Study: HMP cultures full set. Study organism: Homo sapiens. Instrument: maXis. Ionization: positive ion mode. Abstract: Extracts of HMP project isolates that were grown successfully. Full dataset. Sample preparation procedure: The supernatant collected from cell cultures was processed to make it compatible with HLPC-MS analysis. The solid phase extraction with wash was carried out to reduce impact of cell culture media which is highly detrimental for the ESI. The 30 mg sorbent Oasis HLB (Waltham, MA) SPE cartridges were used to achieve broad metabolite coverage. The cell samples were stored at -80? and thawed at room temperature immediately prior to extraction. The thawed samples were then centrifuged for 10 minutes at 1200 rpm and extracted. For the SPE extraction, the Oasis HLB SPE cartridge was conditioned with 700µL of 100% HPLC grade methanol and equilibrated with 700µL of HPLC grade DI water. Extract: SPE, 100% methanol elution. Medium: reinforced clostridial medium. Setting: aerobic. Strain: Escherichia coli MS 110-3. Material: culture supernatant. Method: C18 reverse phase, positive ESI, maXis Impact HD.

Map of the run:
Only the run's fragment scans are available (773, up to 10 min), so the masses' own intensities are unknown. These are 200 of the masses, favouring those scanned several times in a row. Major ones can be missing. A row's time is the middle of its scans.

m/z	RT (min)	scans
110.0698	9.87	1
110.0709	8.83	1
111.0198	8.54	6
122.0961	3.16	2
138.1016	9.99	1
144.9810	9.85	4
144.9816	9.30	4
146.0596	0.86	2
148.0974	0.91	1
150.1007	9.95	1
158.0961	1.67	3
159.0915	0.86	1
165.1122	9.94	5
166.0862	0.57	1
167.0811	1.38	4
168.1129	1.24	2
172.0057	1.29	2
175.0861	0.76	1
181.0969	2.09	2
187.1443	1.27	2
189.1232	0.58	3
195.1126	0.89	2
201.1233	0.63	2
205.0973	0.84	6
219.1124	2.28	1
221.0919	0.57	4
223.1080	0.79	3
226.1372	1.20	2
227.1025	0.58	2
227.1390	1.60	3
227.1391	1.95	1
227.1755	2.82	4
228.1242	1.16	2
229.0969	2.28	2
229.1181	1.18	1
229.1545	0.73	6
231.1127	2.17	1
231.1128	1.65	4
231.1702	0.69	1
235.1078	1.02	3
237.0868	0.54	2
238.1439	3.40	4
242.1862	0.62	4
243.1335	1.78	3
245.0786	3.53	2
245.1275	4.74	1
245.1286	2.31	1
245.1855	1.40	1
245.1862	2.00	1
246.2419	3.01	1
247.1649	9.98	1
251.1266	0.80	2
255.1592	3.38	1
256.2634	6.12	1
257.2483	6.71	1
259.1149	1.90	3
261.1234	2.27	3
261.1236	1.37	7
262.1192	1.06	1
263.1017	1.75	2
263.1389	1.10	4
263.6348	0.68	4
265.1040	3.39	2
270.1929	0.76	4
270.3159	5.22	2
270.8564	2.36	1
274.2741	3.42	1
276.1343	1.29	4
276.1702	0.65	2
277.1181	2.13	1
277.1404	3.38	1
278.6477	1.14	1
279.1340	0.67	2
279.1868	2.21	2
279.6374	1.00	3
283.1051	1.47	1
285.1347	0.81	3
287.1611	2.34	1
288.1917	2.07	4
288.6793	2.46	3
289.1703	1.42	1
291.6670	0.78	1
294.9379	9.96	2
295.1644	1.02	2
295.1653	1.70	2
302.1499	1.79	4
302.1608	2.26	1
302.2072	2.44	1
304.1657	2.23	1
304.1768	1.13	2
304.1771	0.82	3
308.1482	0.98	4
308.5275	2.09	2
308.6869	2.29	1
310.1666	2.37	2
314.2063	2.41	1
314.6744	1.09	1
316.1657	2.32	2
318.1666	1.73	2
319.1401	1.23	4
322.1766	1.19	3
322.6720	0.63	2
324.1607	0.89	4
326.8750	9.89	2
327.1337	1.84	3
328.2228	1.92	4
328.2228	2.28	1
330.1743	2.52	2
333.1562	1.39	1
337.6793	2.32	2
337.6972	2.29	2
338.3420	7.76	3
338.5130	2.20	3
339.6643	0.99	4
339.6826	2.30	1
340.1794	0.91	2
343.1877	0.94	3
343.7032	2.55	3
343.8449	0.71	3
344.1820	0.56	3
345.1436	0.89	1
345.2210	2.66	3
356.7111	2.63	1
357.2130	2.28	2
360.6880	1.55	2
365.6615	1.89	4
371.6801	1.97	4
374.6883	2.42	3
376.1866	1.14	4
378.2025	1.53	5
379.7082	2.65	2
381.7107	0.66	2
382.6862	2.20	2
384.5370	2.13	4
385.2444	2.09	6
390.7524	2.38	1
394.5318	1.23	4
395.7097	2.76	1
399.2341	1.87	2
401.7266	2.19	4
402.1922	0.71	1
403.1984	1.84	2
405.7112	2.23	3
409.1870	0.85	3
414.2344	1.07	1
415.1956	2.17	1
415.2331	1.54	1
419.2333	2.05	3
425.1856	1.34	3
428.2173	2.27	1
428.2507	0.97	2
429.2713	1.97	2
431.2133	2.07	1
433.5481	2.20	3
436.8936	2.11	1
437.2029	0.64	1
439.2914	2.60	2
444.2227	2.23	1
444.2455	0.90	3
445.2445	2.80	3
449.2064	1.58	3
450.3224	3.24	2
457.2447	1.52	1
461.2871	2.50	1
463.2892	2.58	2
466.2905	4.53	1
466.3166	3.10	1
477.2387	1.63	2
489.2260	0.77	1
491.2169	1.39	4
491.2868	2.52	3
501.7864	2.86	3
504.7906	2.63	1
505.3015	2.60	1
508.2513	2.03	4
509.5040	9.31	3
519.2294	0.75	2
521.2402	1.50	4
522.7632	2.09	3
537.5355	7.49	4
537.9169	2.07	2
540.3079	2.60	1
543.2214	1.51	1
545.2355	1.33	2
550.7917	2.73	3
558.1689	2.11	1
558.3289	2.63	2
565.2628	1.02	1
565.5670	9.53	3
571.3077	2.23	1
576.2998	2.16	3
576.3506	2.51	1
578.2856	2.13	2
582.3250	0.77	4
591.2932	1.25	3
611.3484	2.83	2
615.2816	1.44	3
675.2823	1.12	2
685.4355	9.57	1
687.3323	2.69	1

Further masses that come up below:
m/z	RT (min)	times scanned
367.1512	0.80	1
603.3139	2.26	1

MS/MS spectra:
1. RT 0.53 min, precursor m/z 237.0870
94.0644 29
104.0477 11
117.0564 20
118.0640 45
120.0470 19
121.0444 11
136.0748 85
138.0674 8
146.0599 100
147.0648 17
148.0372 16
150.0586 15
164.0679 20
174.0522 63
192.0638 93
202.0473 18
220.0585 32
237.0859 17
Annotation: [M+H]+ of C11H12N2O4. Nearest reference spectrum Formylkynurenine, NC(CC(=O)c1ccccc1NC=O)C(=O)O; the fit is partial, so an isomer is as likely.
Annotated peaks: 94.0644 C6H8N+ | 104.0477 C7H6N+ | 118.0640 C8H8N+ | 136.0748 C8H10NO+ | 146.0599 C9H8NO+ (C2H5NO3 lost) | 192.0638 C10H10NO3+ (CH3NO lost) | 220.0585 C11H10NO4+ (NH3 lost) | 237.0859 C11H13N2O4+ precursor

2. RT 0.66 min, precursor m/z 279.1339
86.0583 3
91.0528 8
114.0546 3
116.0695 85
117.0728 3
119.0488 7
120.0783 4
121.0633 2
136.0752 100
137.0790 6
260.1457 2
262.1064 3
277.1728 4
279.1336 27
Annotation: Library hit: tyrosyl-proline; C14H18N2O4; [M+H]+; NC(Cc1ccc(O)cc1)C(=O)N1CCCC1C(=O)O.
Annotated peaks: 91.0528 C7H7+ benzyl/tropylium | 114.0546 C5H8NO2+ | 116.0695 C5H10NO2+ | 119.0488 C8H7O+ | 121.0633 C8H9O+ | 136.0752 C8H10NO+ tyrosine immonium | 262.1064 C14H16NO4+ (NH3 lost) | 279.1336 C14H19N2O4+ precursor

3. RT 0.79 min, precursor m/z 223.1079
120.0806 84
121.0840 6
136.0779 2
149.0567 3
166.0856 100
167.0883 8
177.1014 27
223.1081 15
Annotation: [M+H]+, C11H14N2O3, NCC(=O)NC(Cc1ccccc1)C(=O)O, Glycyl-L-phenylalanine [level 2].
Annotated peaks: 166.0856 C9H12NO2+ (C2H3NO lost) | 177.1014 C10H13N2O+ (CH2O2 lost) | 223.1081 C11H15N2O3+ precursor

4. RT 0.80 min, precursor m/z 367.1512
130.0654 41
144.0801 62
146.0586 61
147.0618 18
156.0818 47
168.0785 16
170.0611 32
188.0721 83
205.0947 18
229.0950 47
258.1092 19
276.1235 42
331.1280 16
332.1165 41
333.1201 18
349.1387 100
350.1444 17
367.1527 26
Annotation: [M+H]+ of C17H22N2O7; probably 1-beta-D-Glucopyranosyl-L-tryptophan, NC(Cc1cn(C2OC(CO)C(O)C(O)C2O)c2ccccc12)C(=O)O or a near isomer.
Possible structures for C17H22N2O7 [M+H]+ (probability): 1-beta-D-Glucopyranosyl-L-tryptophan, NC(Cc1cn(C2OC(CO)C(O)C(O)C2O)c2ccccc12)C(=O)O, p=18% | Tryptophan 2-C-mannoside, NC(Cc1c(C2OC(CO)C(O)C(O)C2O)[nH]c2ccccc12)C(=O)O, p=11% | none of these, p=71%
Annotated peaks: 130.0654 C9H8N+ | 144.0801 C10H10N+ | 146.0586 C9H8NO+ | 168.0785 C9H12O3+• | 205.0947 C11H13N2O2+ | 229.0950 C13H13N2O2+ | 258.1092 C12H18O6+• | 276.1235 C15H18NO4+ (C2H5NO3 lost) | 331.1280 C17H19N2O5+ (2 H2O lost) | 349.1387 C17H21N2O6+ (H2O lost)

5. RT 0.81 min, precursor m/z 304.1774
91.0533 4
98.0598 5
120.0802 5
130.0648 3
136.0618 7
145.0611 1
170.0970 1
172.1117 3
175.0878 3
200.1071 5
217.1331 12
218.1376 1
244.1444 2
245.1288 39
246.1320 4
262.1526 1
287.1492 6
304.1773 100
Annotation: [M+H]+ of C15H21N5O2; probably N=C(N)NCCCC1NC(=O)C(Cc2ccccc2)NC1=O or a near isomer.
Annotated peaks: 91.0533 C7H7+ | 98.0598 C5H8NO+ | 130.0648 C9H8N+ | 136.0618 C5H6N5+ | 172.1117 C12H14N+ | 200.1071 C13H14NO+ | 217.1331 C13H17N2O+ (C2H5N3O lost) | 244.1444 C14H18N3O+ (CH4N2O lost) | 245.1288 C14H17N2O2+ (CH5N3 lost) | 287.1492 C15H19N4O2+ (NH3 lost) | 304.1773 C15H22N5O2+ precursor

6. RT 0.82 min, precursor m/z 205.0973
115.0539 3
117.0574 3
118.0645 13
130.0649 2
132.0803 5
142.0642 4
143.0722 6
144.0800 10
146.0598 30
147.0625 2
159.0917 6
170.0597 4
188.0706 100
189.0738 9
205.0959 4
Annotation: Neutral formula C11H12N2O2 ([M+H]+); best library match Tryptophan, SMILES NC(Cc1c[nH]c2ccccc12)C(=O)O. Could also be O=C(O)CNCc1c[nH]c2ccccc12.
Annotated peaks: 115.0539 C9H7+ (C2H6N2O2 lost) | 118.0645 C8H8N+ (C3H5NO2 lost) | 130.0649 C9H8N+ (C2H5NO2 lost) | 132.0803 C9H10N+ (C2H3NO2 lost) | 142.0642 C10H8N+ (CH5NO2 lost) | 144.0800 C10H10N+ (CH3NO2 lost) | 146.0598 C9H8NO+ (C2H5NO lost) | 159.0917 C10H11N2+ (CH2O2 lost) | 170.0597 C11H8NO+ (H2O + NH3 lost) | 188.0706 C11H10NO2+ (NH3 lost) | 205.0959 C11H13N2O2+ precursor

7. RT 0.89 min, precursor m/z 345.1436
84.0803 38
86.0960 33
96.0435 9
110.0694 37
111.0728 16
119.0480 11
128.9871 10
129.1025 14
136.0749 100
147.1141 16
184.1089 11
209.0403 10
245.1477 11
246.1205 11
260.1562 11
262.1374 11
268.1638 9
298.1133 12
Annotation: [M+H]+ of C18H20N2O5; a weak lead is Tyr-Tyr, NC(Cc1ccc(O)cc1)C(=O)NC(Cc1ccc(O)cc1)C(=O)O or something close to it.
Possible structures for C18H20N2O5 [M+H]+ (probability): Tyr-Tyr, NC(Cc1ccc(O)cc1)C(=O)NC(Cc1ccc(O)cc1)C(=O)O, p=37% | none of these, p=63%
Annotated peaks: 84.0803 C5H10N+ | 86.0960 C5H12N+ | 96.0435 C5H6NO+ | 119.0480 C8H7O+ | 129.1025 C6H13N2O+ | 136.0749 C8H10NO+

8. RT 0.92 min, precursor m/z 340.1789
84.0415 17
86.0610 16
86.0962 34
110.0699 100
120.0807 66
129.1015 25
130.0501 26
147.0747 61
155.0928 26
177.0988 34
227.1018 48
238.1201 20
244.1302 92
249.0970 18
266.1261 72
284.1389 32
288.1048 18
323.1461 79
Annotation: [M+H]+ of C18H21N5O2; a weak lead is Alogliptin, Cn1c(=O)cc(N2CCCC(N)C2)n(Cc2ccccc2C#N)c1=O or something close to it. This scan alone may not settle the call.
Possible structures for C18H21N5O2 [M+H]+ (probability): Alogliptin, Cn1c(=O)cc(N2CCCC(N)C2)n(Cc2ccccc2C#N)c1=O, p=36% | none of these, p=64%
Annotated peaks: 86.0962 C5H12N+ | 110.0699 C5H8N3+ | 129.1015 C6H13N2O+ | 155.0928 C6H11N4O+ | 177.0988 C8H11N5+• | 266.1261 C16H16N3O+ (C2H6N2O lost) | 284.1389 C16H18N3O2+ (C2H4N2 lost)

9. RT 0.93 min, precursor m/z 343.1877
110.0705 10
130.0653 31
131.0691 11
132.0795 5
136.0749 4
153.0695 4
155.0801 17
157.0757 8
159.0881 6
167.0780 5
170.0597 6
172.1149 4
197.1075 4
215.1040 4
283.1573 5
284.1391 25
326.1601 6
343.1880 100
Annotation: [M+H]+ of C17H22N6O2; a weak lead is NC(N)=NCCCC1NC(=O)C(Cc2c[nH]c3ccccc23)NC1=O or something close to it. This scan alone may not settle the call.
Annotated peaks: 110.0705 C5H8N3+ | 130.0653 C9H8N+ | 132.0795 C9H10N+ | 136.0749 C8H10NO+ | 153.0695 C12H9+ | 155.0801 C7H11N2O2+ | 157.0757 C10H9N2+ | 159.0881 C5H11N4O2+ | 170.0597 C11H8NO+ | 197.1075 C13H13N2+ | 284.1391 C16H18N3O2+ (CH5N3 lost) | 326.1601 C17H20N5O2+ (NH3 lost) | 343.1880 C17H23N6O2+ precursor

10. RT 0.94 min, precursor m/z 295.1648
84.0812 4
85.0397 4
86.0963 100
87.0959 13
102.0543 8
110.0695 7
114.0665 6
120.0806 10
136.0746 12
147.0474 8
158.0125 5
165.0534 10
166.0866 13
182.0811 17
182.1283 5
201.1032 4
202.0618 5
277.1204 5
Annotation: [M+H]+ of C15H22N2O4; probably H-Leu-Tyr-OH, CC(C)CC(N)C(=O)NC(Cc1ccc(O)cc1)C(=O)O or a near isomer.
Possible structures for C15H22N2O4 [M+H]+ (probability): H-Leu-Tyr-OH, CC(C)CC(N)C(=O)NC(Cc1ccc(O)cc1)C(=O)O, p=27% | Ile-Tyr, CCC(C)C(N)C(=O)NC(Cc1ccc(O)cc1)C(=O)O, p=23% | none of these, p=50%
Annotated peaks: 86.0963 C5H12N+ | 102.0543 C4H8NO2+ | 136.0746 C8H10NO+ | 165.0534 C9H9O3+ | 166.0866 C9H12NO2+ | 182.0811 C9H12NO3+

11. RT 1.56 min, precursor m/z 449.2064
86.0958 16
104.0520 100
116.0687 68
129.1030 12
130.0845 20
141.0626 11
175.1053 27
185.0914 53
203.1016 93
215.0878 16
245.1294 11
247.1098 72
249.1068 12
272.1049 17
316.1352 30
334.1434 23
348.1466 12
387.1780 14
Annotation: [M+H]+ of C18H32N4O7S; probably CSCCC(NC(=O)C(NC(=O)C(N)C(C)O)C(C)O)C(=O)N1CCCC1C(=O)O or a near isomer.
Annotated peaks: 86.0958 C5H12N+ | 104.0520 C4H10NS+ | 185.0914 C8H13N2O3+ | 203.1016 C8H15N2O4+ | 245.1294 C11H21N2O2S+ | 247.1098 C10H19N2O3S+ | 249.1068 C9H17N2O6+ | 272.1049 C11H18N3O3S+ | 348.1466 C15H26NO6S+ | 387.1780 C17H29N3O5S+•

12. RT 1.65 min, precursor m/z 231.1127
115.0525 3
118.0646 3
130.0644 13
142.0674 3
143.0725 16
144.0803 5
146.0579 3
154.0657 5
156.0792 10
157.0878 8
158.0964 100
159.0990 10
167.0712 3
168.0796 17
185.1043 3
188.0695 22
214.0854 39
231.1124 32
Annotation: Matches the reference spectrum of Tetrahydroharman-3-carboxylic acid. Formula C13H14N2O2, ion [M+H]+, structure CC1NC(C(=O)O)Cc2c1[nH]c1ccccc21.
Annotated peaks: 115.0525 C9H7+ | 118.0646 C8H8N+ | 130.0644 C9H8N+ indolylmethyl (quinolinium) | 143.0725 C10H9N+• | 144.0803 C10H10N+ (C3H5NO2 lost) | 156.0792 C11H10N+ (C2H5NO2 lost) | 158.0964 C11H12N+ (C2H3NO2 lost) | 168.0796 C12H10N+ (CH5NO2 lost) | 188.0695 C11H10NO2+ (C2H5N lost) | 214.0854 C13H12NO2+ (NH3 lost) | 231.1124 C13H15N2O2+ precursor

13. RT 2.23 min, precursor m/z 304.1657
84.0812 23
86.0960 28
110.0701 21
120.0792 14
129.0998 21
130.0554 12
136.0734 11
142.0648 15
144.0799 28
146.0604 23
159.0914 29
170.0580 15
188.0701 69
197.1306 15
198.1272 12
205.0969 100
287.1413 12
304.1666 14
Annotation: [M+H]+ of C16H21N3O3; a weak lead is Val-trp, CC(C)C(N)C(=O)NC(Cc1c[nH]c2ccccc12)C(=O)O or something close to it.
Annotated peaks: 84.0812 C5H10N+ | 86.0960 C5H12N+ | 110.0701 C5H8N3+ | 142.0648 C10H8N+ | 144.0799 C10H10N+ | 146.0604 C9H8NO+ | 159.0914 C10H11N2+ | 170.0580 C11H8NO+ | 188.0701 C11H10NO2+ | 197.1306 C15H17+ | 198.1272 C14H16N+ | 205.0969 C11H13N2O2+ (C5H9NO lost) | 304.1666 C16H22N3O3+ precursor

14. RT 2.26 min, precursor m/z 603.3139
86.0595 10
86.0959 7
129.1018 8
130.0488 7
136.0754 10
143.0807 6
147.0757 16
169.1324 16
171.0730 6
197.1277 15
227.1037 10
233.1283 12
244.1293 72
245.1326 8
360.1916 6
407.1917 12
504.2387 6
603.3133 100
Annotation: [M+H]+ of C29H42N6O8; probably CC(C)C(N)C(=O)N1CCCC1C(=O)NC(Cc1ccc(O)cc1)C(=O)N1CCCC1C(=O)NC(CCC(N)=O)C(=O)O or a near isomer.
Annotated peaks: 86.0595 C4H8NO+ | 86.0959 C5H12N+ | 129.1018 C6H13N2O+ | 130.0488 C5H8NO3+ | 136.0754 C8H10NO+ | 143.0807 C6H11N2O2+ | 147.0757 C5H11N2O3+ | 169.1324 C9H17N2O+ | 197.1277 C10H17N2O2+ | 227.1037 C11H11N6+ | 233.1283 C13H17N2O2+ | 603.3133 C29H43N6O8+ precursor

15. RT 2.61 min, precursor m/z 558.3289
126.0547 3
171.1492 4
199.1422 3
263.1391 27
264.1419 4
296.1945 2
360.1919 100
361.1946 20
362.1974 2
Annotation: [M+H]+ of C29H43N5O6; probably CC(C)C(N)C(=O)NC(C(=O)N1CCCC1C(=O)N1CCCC1C(=O)NC(Cc1ccccc1)C(=O)O)C(C)C or a near isomer.
Annotated peaks: 171.1492 C9H19N2O+ | 263.1391 C14H19N2O3+ | 360.1919 C19H26N3O4+

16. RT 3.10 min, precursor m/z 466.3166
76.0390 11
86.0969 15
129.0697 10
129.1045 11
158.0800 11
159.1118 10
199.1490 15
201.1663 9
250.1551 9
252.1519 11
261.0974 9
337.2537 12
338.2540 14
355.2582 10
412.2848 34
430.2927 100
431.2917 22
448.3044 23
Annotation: [M+H]+ of C26H43NO6: glycocholic acid, CC(CCC(=O)NCC(=O)O)C1CCC2C3C(O)CC4CC(O)CCC4(C)C3CC(O)C12C, or an isomer much like it.
Possible structures for C26H43NO6 [M+H]+ (probability): glycocholic acid, CC(CCC(=O)NCC(=O)O)C1CCC2C3C(O)CC4CC(O)CCC4(C)C3CC(O)C12C, p=16% | CC(CCC(=O)NCC(=O)O)C1CCC2C3(O)CCC4CC(O)CCC4(C)C3CC(O)C12C, p=15% | glycohyocholic acid, CC(CCC(=O)NCC(=O)O)C1CCC2C3C(O)C(O)C4CC(O)CCC4(C)C3CCC12C, p=12% | CC(CCC(=O)NCC(=O)O)C1CCC2C3CC(O)C4CC(O)CCC4(C)C3CC(O)C12C, p=11% | CC(CCC(=O)NCC(=O)O)C1CCC2C3CC(O)C4(O)CC(O)CCC4(C)C3CCC12C, p=4% | none of these, p=42%
Annotated peaks: 76.0390 C2H6NO2+ | 86.0969 C5H12N+ | 129.0697 C10H9+ | 158.0800 C7H12NO3+ | 337.2537 C24H33O+ | 338.2540 C16H36NO6+ | 412.2848 C26H38NO3+ (3 H2O lost) | 430.2927 C26H40NO4+ (2 H2O lost) | 448.3044 C26H42NO5+ (H2O lost)

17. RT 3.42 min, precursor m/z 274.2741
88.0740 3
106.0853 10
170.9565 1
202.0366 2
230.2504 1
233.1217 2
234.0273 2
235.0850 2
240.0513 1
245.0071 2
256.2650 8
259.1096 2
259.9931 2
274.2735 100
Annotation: [M+H]+ of C16H35NO2; a weak lead is Lauryldiethanolamine, CCCCCCCCCCCCN(CCO)CCO or something close to it.

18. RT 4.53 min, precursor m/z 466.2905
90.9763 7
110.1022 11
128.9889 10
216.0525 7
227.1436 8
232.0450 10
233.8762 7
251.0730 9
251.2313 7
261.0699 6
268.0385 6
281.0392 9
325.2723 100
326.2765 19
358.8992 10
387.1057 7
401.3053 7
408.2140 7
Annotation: [M+H]+ of LPE 17:1, C22H44NO7P (rule-based lipid annotation).
Annotated peaks: 227.1436 C16H19O+ | 325.2723 C20H37O3+ | 408.2140 C18H35NO7P+ (C4H10 lost)

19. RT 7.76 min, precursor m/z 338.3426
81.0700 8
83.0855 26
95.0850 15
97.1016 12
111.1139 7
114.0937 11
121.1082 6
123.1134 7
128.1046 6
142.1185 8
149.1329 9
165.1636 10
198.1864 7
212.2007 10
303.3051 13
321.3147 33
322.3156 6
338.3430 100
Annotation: Likely the lipid FA 22:1 amide (C22H43NO, [M+H]+).
Annotated peaks: 81.0700 C6H9+ | 83.0855 C6H11+ | 95.0850 C7H11+ | 97.1016 C7H13+ | 149.1329 C11H17+ | 165.1636 C12H21+ | 212.2007 C13H26NO+ | 303.3051 C22H39+ (H2O + NH3 lost) | 321.3147 C22H41O+ (NH3 lost) | 338.3430 C22H44NO+ precursor

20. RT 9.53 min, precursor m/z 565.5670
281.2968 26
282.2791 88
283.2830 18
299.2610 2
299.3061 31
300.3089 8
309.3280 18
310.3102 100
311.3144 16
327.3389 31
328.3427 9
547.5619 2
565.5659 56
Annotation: [M+H]+ of C36H72N2O2; probably N-[2-(hexadecanoylamino)ethyl]octadecanamide, CCCCCCCCCCCCCCCCCC(=O)NCCNC(=O)CCCCCCCCCCCCCCC or a near isomer. Likely class: Fatty Acyls.
Annotated peaks: 282.2791 C18H36NO+ | 299.3061 C18H39N2O+ | 310.3102 C20H40NO+ | 565.5659 C36H73N2O2+ precursor

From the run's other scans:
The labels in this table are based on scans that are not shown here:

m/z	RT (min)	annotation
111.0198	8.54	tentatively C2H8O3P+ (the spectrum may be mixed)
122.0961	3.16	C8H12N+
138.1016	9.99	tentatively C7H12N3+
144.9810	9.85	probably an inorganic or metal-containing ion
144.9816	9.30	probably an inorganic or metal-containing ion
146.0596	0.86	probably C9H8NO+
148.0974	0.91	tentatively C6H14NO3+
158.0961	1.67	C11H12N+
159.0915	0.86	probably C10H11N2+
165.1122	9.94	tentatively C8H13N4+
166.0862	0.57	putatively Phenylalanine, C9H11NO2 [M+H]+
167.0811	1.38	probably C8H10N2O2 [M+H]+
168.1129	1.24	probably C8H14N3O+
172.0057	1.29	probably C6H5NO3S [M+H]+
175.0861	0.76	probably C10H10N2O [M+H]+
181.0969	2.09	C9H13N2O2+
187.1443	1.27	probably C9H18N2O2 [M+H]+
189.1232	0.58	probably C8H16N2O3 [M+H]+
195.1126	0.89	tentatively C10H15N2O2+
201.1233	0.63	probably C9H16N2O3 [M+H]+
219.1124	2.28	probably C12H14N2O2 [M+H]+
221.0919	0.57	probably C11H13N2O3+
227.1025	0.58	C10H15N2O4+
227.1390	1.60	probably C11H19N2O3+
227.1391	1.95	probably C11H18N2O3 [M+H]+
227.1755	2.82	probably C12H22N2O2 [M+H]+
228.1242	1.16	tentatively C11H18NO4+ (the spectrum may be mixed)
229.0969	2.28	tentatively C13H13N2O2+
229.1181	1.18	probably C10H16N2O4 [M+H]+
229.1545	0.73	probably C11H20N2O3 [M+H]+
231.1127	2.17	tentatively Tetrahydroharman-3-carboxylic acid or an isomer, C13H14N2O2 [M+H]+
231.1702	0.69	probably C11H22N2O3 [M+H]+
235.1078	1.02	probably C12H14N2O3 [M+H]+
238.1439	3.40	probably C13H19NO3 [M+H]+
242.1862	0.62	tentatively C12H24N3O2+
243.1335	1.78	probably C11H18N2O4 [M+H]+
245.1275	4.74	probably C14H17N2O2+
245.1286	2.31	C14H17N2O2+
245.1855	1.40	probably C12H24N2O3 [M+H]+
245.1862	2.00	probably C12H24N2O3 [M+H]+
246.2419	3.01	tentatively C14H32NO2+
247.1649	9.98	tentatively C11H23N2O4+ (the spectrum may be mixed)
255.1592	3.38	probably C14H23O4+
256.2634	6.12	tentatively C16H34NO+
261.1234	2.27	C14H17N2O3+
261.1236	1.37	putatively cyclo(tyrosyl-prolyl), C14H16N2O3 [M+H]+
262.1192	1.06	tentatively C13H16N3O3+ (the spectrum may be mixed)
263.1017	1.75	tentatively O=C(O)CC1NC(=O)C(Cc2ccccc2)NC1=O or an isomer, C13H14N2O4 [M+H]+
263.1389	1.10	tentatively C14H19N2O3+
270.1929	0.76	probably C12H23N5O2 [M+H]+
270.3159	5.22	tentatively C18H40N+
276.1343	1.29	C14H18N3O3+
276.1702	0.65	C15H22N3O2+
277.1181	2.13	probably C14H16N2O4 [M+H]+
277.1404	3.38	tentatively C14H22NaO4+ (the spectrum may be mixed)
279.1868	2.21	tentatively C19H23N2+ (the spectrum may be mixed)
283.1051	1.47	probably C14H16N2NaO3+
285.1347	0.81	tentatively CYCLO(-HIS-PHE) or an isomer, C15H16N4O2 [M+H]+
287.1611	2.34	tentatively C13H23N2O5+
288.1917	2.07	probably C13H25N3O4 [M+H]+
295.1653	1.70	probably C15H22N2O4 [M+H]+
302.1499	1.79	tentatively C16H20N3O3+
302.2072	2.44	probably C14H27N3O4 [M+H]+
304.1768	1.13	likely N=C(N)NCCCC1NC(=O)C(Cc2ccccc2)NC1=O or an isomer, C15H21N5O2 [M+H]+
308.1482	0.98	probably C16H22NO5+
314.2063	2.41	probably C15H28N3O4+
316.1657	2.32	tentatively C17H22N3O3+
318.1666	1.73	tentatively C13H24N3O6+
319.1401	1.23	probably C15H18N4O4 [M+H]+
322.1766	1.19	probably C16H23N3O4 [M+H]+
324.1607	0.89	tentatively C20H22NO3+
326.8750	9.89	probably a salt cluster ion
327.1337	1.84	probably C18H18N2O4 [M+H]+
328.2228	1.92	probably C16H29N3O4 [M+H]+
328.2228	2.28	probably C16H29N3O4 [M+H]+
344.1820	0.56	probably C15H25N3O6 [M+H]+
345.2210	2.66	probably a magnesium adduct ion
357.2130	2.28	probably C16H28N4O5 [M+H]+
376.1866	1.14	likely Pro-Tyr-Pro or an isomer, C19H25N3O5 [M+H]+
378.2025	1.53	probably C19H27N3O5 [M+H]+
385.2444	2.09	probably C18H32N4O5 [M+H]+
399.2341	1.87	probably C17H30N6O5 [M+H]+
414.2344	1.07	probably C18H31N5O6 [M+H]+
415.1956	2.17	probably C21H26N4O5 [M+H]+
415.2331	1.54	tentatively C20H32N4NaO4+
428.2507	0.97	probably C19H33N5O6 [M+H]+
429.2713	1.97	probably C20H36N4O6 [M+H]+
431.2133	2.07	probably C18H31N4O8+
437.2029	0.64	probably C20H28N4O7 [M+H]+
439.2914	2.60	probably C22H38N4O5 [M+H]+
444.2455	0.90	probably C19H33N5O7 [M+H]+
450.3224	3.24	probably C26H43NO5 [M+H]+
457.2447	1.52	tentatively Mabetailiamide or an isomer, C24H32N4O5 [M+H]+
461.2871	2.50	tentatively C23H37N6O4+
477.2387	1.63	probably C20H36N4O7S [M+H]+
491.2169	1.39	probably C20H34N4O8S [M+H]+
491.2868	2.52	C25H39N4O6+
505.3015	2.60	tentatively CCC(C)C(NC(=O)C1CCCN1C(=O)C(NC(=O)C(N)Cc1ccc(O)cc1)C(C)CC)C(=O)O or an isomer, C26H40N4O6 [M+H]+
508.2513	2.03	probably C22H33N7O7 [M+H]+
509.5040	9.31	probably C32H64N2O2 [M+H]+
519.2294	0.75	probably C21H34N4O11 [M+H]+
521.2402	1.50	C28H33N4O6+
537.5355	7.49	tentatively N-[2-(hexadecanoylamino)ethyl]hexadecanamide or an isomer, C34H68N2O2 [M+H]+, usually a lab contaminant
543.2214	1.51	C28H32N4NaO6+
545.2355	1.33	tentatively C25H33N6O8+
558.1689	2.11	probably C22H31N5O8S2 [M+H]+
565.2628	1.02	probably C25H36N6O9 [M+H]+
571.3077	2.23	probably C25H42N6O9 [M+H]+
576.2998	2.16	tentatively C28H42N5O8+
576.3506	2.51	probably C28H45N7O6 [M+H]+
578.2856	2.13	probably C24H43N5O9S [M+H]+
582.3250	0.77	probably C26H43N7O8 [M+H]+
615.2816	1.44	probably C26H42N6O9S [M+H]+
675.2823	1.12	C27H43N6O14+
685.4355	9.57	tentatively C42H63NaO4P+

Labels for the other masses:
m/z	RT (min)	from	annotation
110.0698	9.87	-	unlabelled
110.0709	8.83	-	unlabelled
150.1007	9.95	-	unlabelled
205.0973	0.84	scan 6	putatively Tryptophan or an isomer, C11H12N2O2 [M+H]+
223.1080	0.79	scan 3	putatively Glycyl-L-phenylalanine, C11H14N2O3 [M+H]+
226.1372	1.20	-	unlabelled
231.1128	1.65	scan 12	putatively Tetrahydroharman-3-carboxylic acid, C13H14N2O2 [M+H]+
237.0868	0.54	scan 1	tentatively Formylkynurenine or an isomer, C11H12N2O4 [M+H]+
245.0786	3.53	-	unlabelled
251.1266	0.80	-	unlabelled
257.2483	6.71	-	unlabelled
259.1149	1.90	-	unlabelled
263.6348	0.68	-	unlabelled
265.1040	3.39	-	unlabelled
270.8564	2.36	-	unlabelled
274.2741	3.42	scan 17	tentatively Lauryldiethanolamine or an isomer, C16H35NO2 [M+H]+, usually a lab contaminant
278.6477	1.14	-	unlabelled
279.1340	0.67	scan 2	putatively tyrosyl-proline, C14H18N2O4 [M+H]+
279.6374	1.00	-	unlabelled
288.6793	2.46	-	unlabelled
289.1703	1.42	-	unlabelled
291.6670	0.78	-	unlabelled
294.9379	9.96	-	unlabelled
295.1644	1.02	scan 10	likely H-Leu-Tyr-OH or an isomer, C15H22N2O4 [M+H]+
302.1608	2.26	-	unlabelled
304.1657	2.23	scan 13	tentatively Val-trp or an isomer, C16H21N3O3 [M+H]+
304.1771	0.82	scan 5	likely N=C(N)NCCCC1NC(=O)C(Cc2ccccc2)NC1=O or an isomer, C15H21N5O2 [M+H]+
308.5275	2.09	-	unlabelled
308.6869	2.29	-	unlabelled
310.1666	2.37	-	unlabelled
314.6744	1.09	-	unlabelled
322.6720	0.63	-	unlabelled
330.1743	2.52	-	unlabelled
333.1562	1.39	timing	probably [2M+H]+ of the molecule that gives 167.0811 (C8H10N2O2)
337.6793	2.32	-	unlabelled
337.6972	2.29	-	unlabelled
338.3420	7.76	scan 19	likely FA 22:1 amide, C22H43NO [M+H]+, usually a lab contaminant
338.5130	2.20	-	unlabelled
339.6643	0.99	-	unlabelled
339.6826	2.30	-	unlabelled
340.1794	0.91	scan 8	tentatively Alogliptin or an isomer, C18H21N5O2 [M+H]+
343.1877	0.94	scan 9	tentatively NC(N)=NCCCC1NC(=O)C(Cc2c[nH]c3ccccc23)NC1=O or an isomer, C17H22N6O2 [M+H]+
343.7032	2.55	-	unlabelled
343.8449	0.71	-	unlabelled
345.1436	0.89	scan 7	tentatively Tyr-Tyr or an isomer, C18H20N2O5 [M+H]+
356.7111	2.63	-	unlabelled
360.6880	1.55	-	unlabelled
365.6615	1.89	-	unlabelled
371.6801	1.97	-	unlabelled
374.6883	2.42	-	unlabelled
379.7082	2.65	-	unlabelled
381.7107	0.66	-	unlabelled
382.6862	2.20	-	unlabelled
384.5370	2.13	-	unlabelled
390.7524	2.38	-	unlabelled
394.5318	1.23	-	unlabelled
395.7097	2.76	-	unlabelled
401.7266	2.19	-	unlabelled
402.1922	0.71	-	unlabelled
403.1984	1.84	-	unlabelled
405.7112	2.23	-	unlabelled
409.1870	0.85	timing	probably [2M+H]+ of the molecule that gives 205.0973 (putatively Tryptophan or an isomer)
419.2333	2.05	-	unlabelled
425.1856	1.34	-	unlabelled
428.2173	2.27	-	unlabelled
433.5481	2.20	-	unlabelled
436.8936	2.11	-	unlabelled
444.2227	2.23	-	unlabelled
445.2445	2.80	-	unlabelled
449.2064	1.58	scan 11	likely CSCCC(NC(=O)C(NC(=O)C(N)C(C)O)C(C)O)C(=O)N1CCCC1C(=O)O or an isomer, C18H32N4O7S [M+H]+
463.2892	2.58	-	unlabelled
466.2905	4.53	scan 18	LPE 17:1, C22H44NO7P [M+H]+
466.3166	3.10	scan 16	glycocholic acid or an isomer, C26H43NO6 [M+H]+
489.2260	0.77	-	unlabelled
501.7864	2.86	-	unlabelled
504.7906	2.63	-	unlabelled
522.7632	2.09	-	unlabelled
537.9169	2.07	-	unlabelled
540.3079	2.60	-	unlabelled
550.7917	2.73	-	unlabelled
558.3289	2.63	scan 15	likely CC(C)C(N)C(=O)NC(C(=O)N1CCCC1C(=O)N1CCCC1C(=O)NC(Cc1ccccc1)C(=O)O)C(C)C or an isomer, C29H43N5O6 [M+H]+
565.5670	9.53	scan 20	likely N-[2-(hexadecanoylamino)ethyl]octadecanamide or an isomer, C36H72N2O2 [M+H]+, usually a lab contaminant
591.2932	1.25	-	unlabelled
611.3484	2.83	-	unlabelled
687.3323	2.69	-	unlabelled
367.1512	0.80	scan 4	likely 1-beta-D-Glucopyranosyl-L-tryptophan or an isomer, C17H22N2O7 [M+H]+
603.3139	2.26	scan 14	likely CC(C)C(N)C(=O)N1CCCC1C(=O)NC(Cc1ccc(O)cc1)C(=O)N1CCCC1C(=O)NC(CCC(N)=O)C(=O)O or an isomer, C29H42N6O8 [M+H]+

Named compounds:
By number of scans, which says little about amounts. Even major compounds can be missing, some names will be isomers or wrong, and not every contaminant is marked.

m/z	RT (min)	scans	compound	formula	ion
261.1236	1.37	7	putatively cyclo(tyrosyl-prolyl)	C14H16N2O3	[M+H]+
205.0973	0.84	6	putatively Tryptophan or an isomer	C11H12N2O2	[M+H]+
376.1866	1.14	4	likely Pro-Tyr-Pro or an isomer	C19H25N3O5	[M+H]+
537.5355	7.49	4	tentatively N-[2-(hexadecanoylamino)ethyl]hexadecanamide or an isomer, usually a lab contaminant	C34H68N2O2	[M+H]+
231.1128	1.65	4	putatively Tetrahydroharman-3-carboxylic acid	C13H14N2O2	[M+H]+
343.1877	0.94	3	tentatively NC(N)=NCCCC1NC(=O)C(Cc2c[nH]c3ccccc23)NC1=O or an isomer	C17H22N6O2	[M+H]+
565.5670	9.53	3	likely N-[2-(hexadecanoylamino)ethyl]octadecanamide or an isomer, usually a lab contaminant	C36H72N2O2	[M+H]+
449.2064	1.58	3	likely CSCCC(NC(=O)C(NC(=O)C(N)C(C)O)C(C)O)C(=O)N1CCCC1C(=O)O or an isomer	C18H32N4O7S	[M+H]+
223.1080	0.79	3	putatively Glycyl-L-phenylalanine	C11H14N2O3	[M+H]+
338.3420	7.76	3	likely FA 22:1 amide, usually a lab contaminant	C22H43NO	[M+H]+
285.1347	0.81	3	tentatively CYCLO(-HIS-PHE) or an isomer	C15H16N4O2	[M+H]+
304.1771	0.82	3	likely N=C(N)NCCCC1NC(=O)C(Cc2ccccc2)NC1=O or an isomer	C15H21N5O2	[M+H]+
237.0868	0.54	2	tentatively Formylkynurenine or an isomer	C11H12N2O4	[M+H]+
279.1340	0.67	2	putatively tyrosyl-proline	C14H18N2O4	[M+H]+
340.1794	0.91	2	tentatively Alogliptin or an isomer	C18H21N5O2	[M+H]+
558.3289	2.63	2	likely CC(C)C(N)C(=O)NC(C(=O)N1CCCC1C(=O)N1CCCC1C(=O)NC(Cc1ccccc1)C(=O)O)C(C)C or an isomer	C29H43N5O6	[M+H]+
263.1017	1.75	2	tentatively O=C(O)CC1NC(=O)C(Cc2ccccc2)NC1=O or an isomer	C13H14N2O4	[M+H]+
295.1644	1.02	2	likely H-Leu-Tyr-OH or an isomer	C15H22N2O4	[M+H]+
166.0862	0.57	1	putatively Phenylalanine	C9H11NO2	[M+H]+
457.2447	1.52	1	tentatively Mabetailiamide or an isomer	C24H32N4O5	[M+H]+
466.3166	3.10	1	glycocholic acid or an isomer	C26H43NO6	[M+H]+
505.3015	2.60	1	tentatively CCC(C)C(NC(=O)C1CCCN1C(=O)C(NC(=O)C(N)Cc1ccc(O)cc1)C(C)CC)C(=O)O or an isomer	C26H40N4O6	[M+H]+
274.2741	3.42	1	tentatively Lauryldiethanolamine or an isomer, usually a lab contaminant	C16H35NO2	[M+H]+
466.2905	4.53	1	LPE 17:1	C22H44NO7P	[M+H]+
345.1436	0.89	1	tentatively Tyr-Tyr or an isomer	C18H20N2O5	[M+H]+
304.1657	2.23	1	tentatively Val-trp or an isomer	C16H21N3O3	[M+H]+
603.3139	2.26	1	likely CC(C)C(N)C(=O)N1CCCC1C(=O)NC(Cc1ccc(O)cc1)C(=O)N1CCCC1C(=O)NC(CCC(N)=O)C(=O)O or an isomer	C29H42N6O8	[M+H]+
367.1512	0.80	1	likely 1-beta-D-Glucopyranosyl-L-tryptophan or an isomer	C17H22N2O7	[M+H]+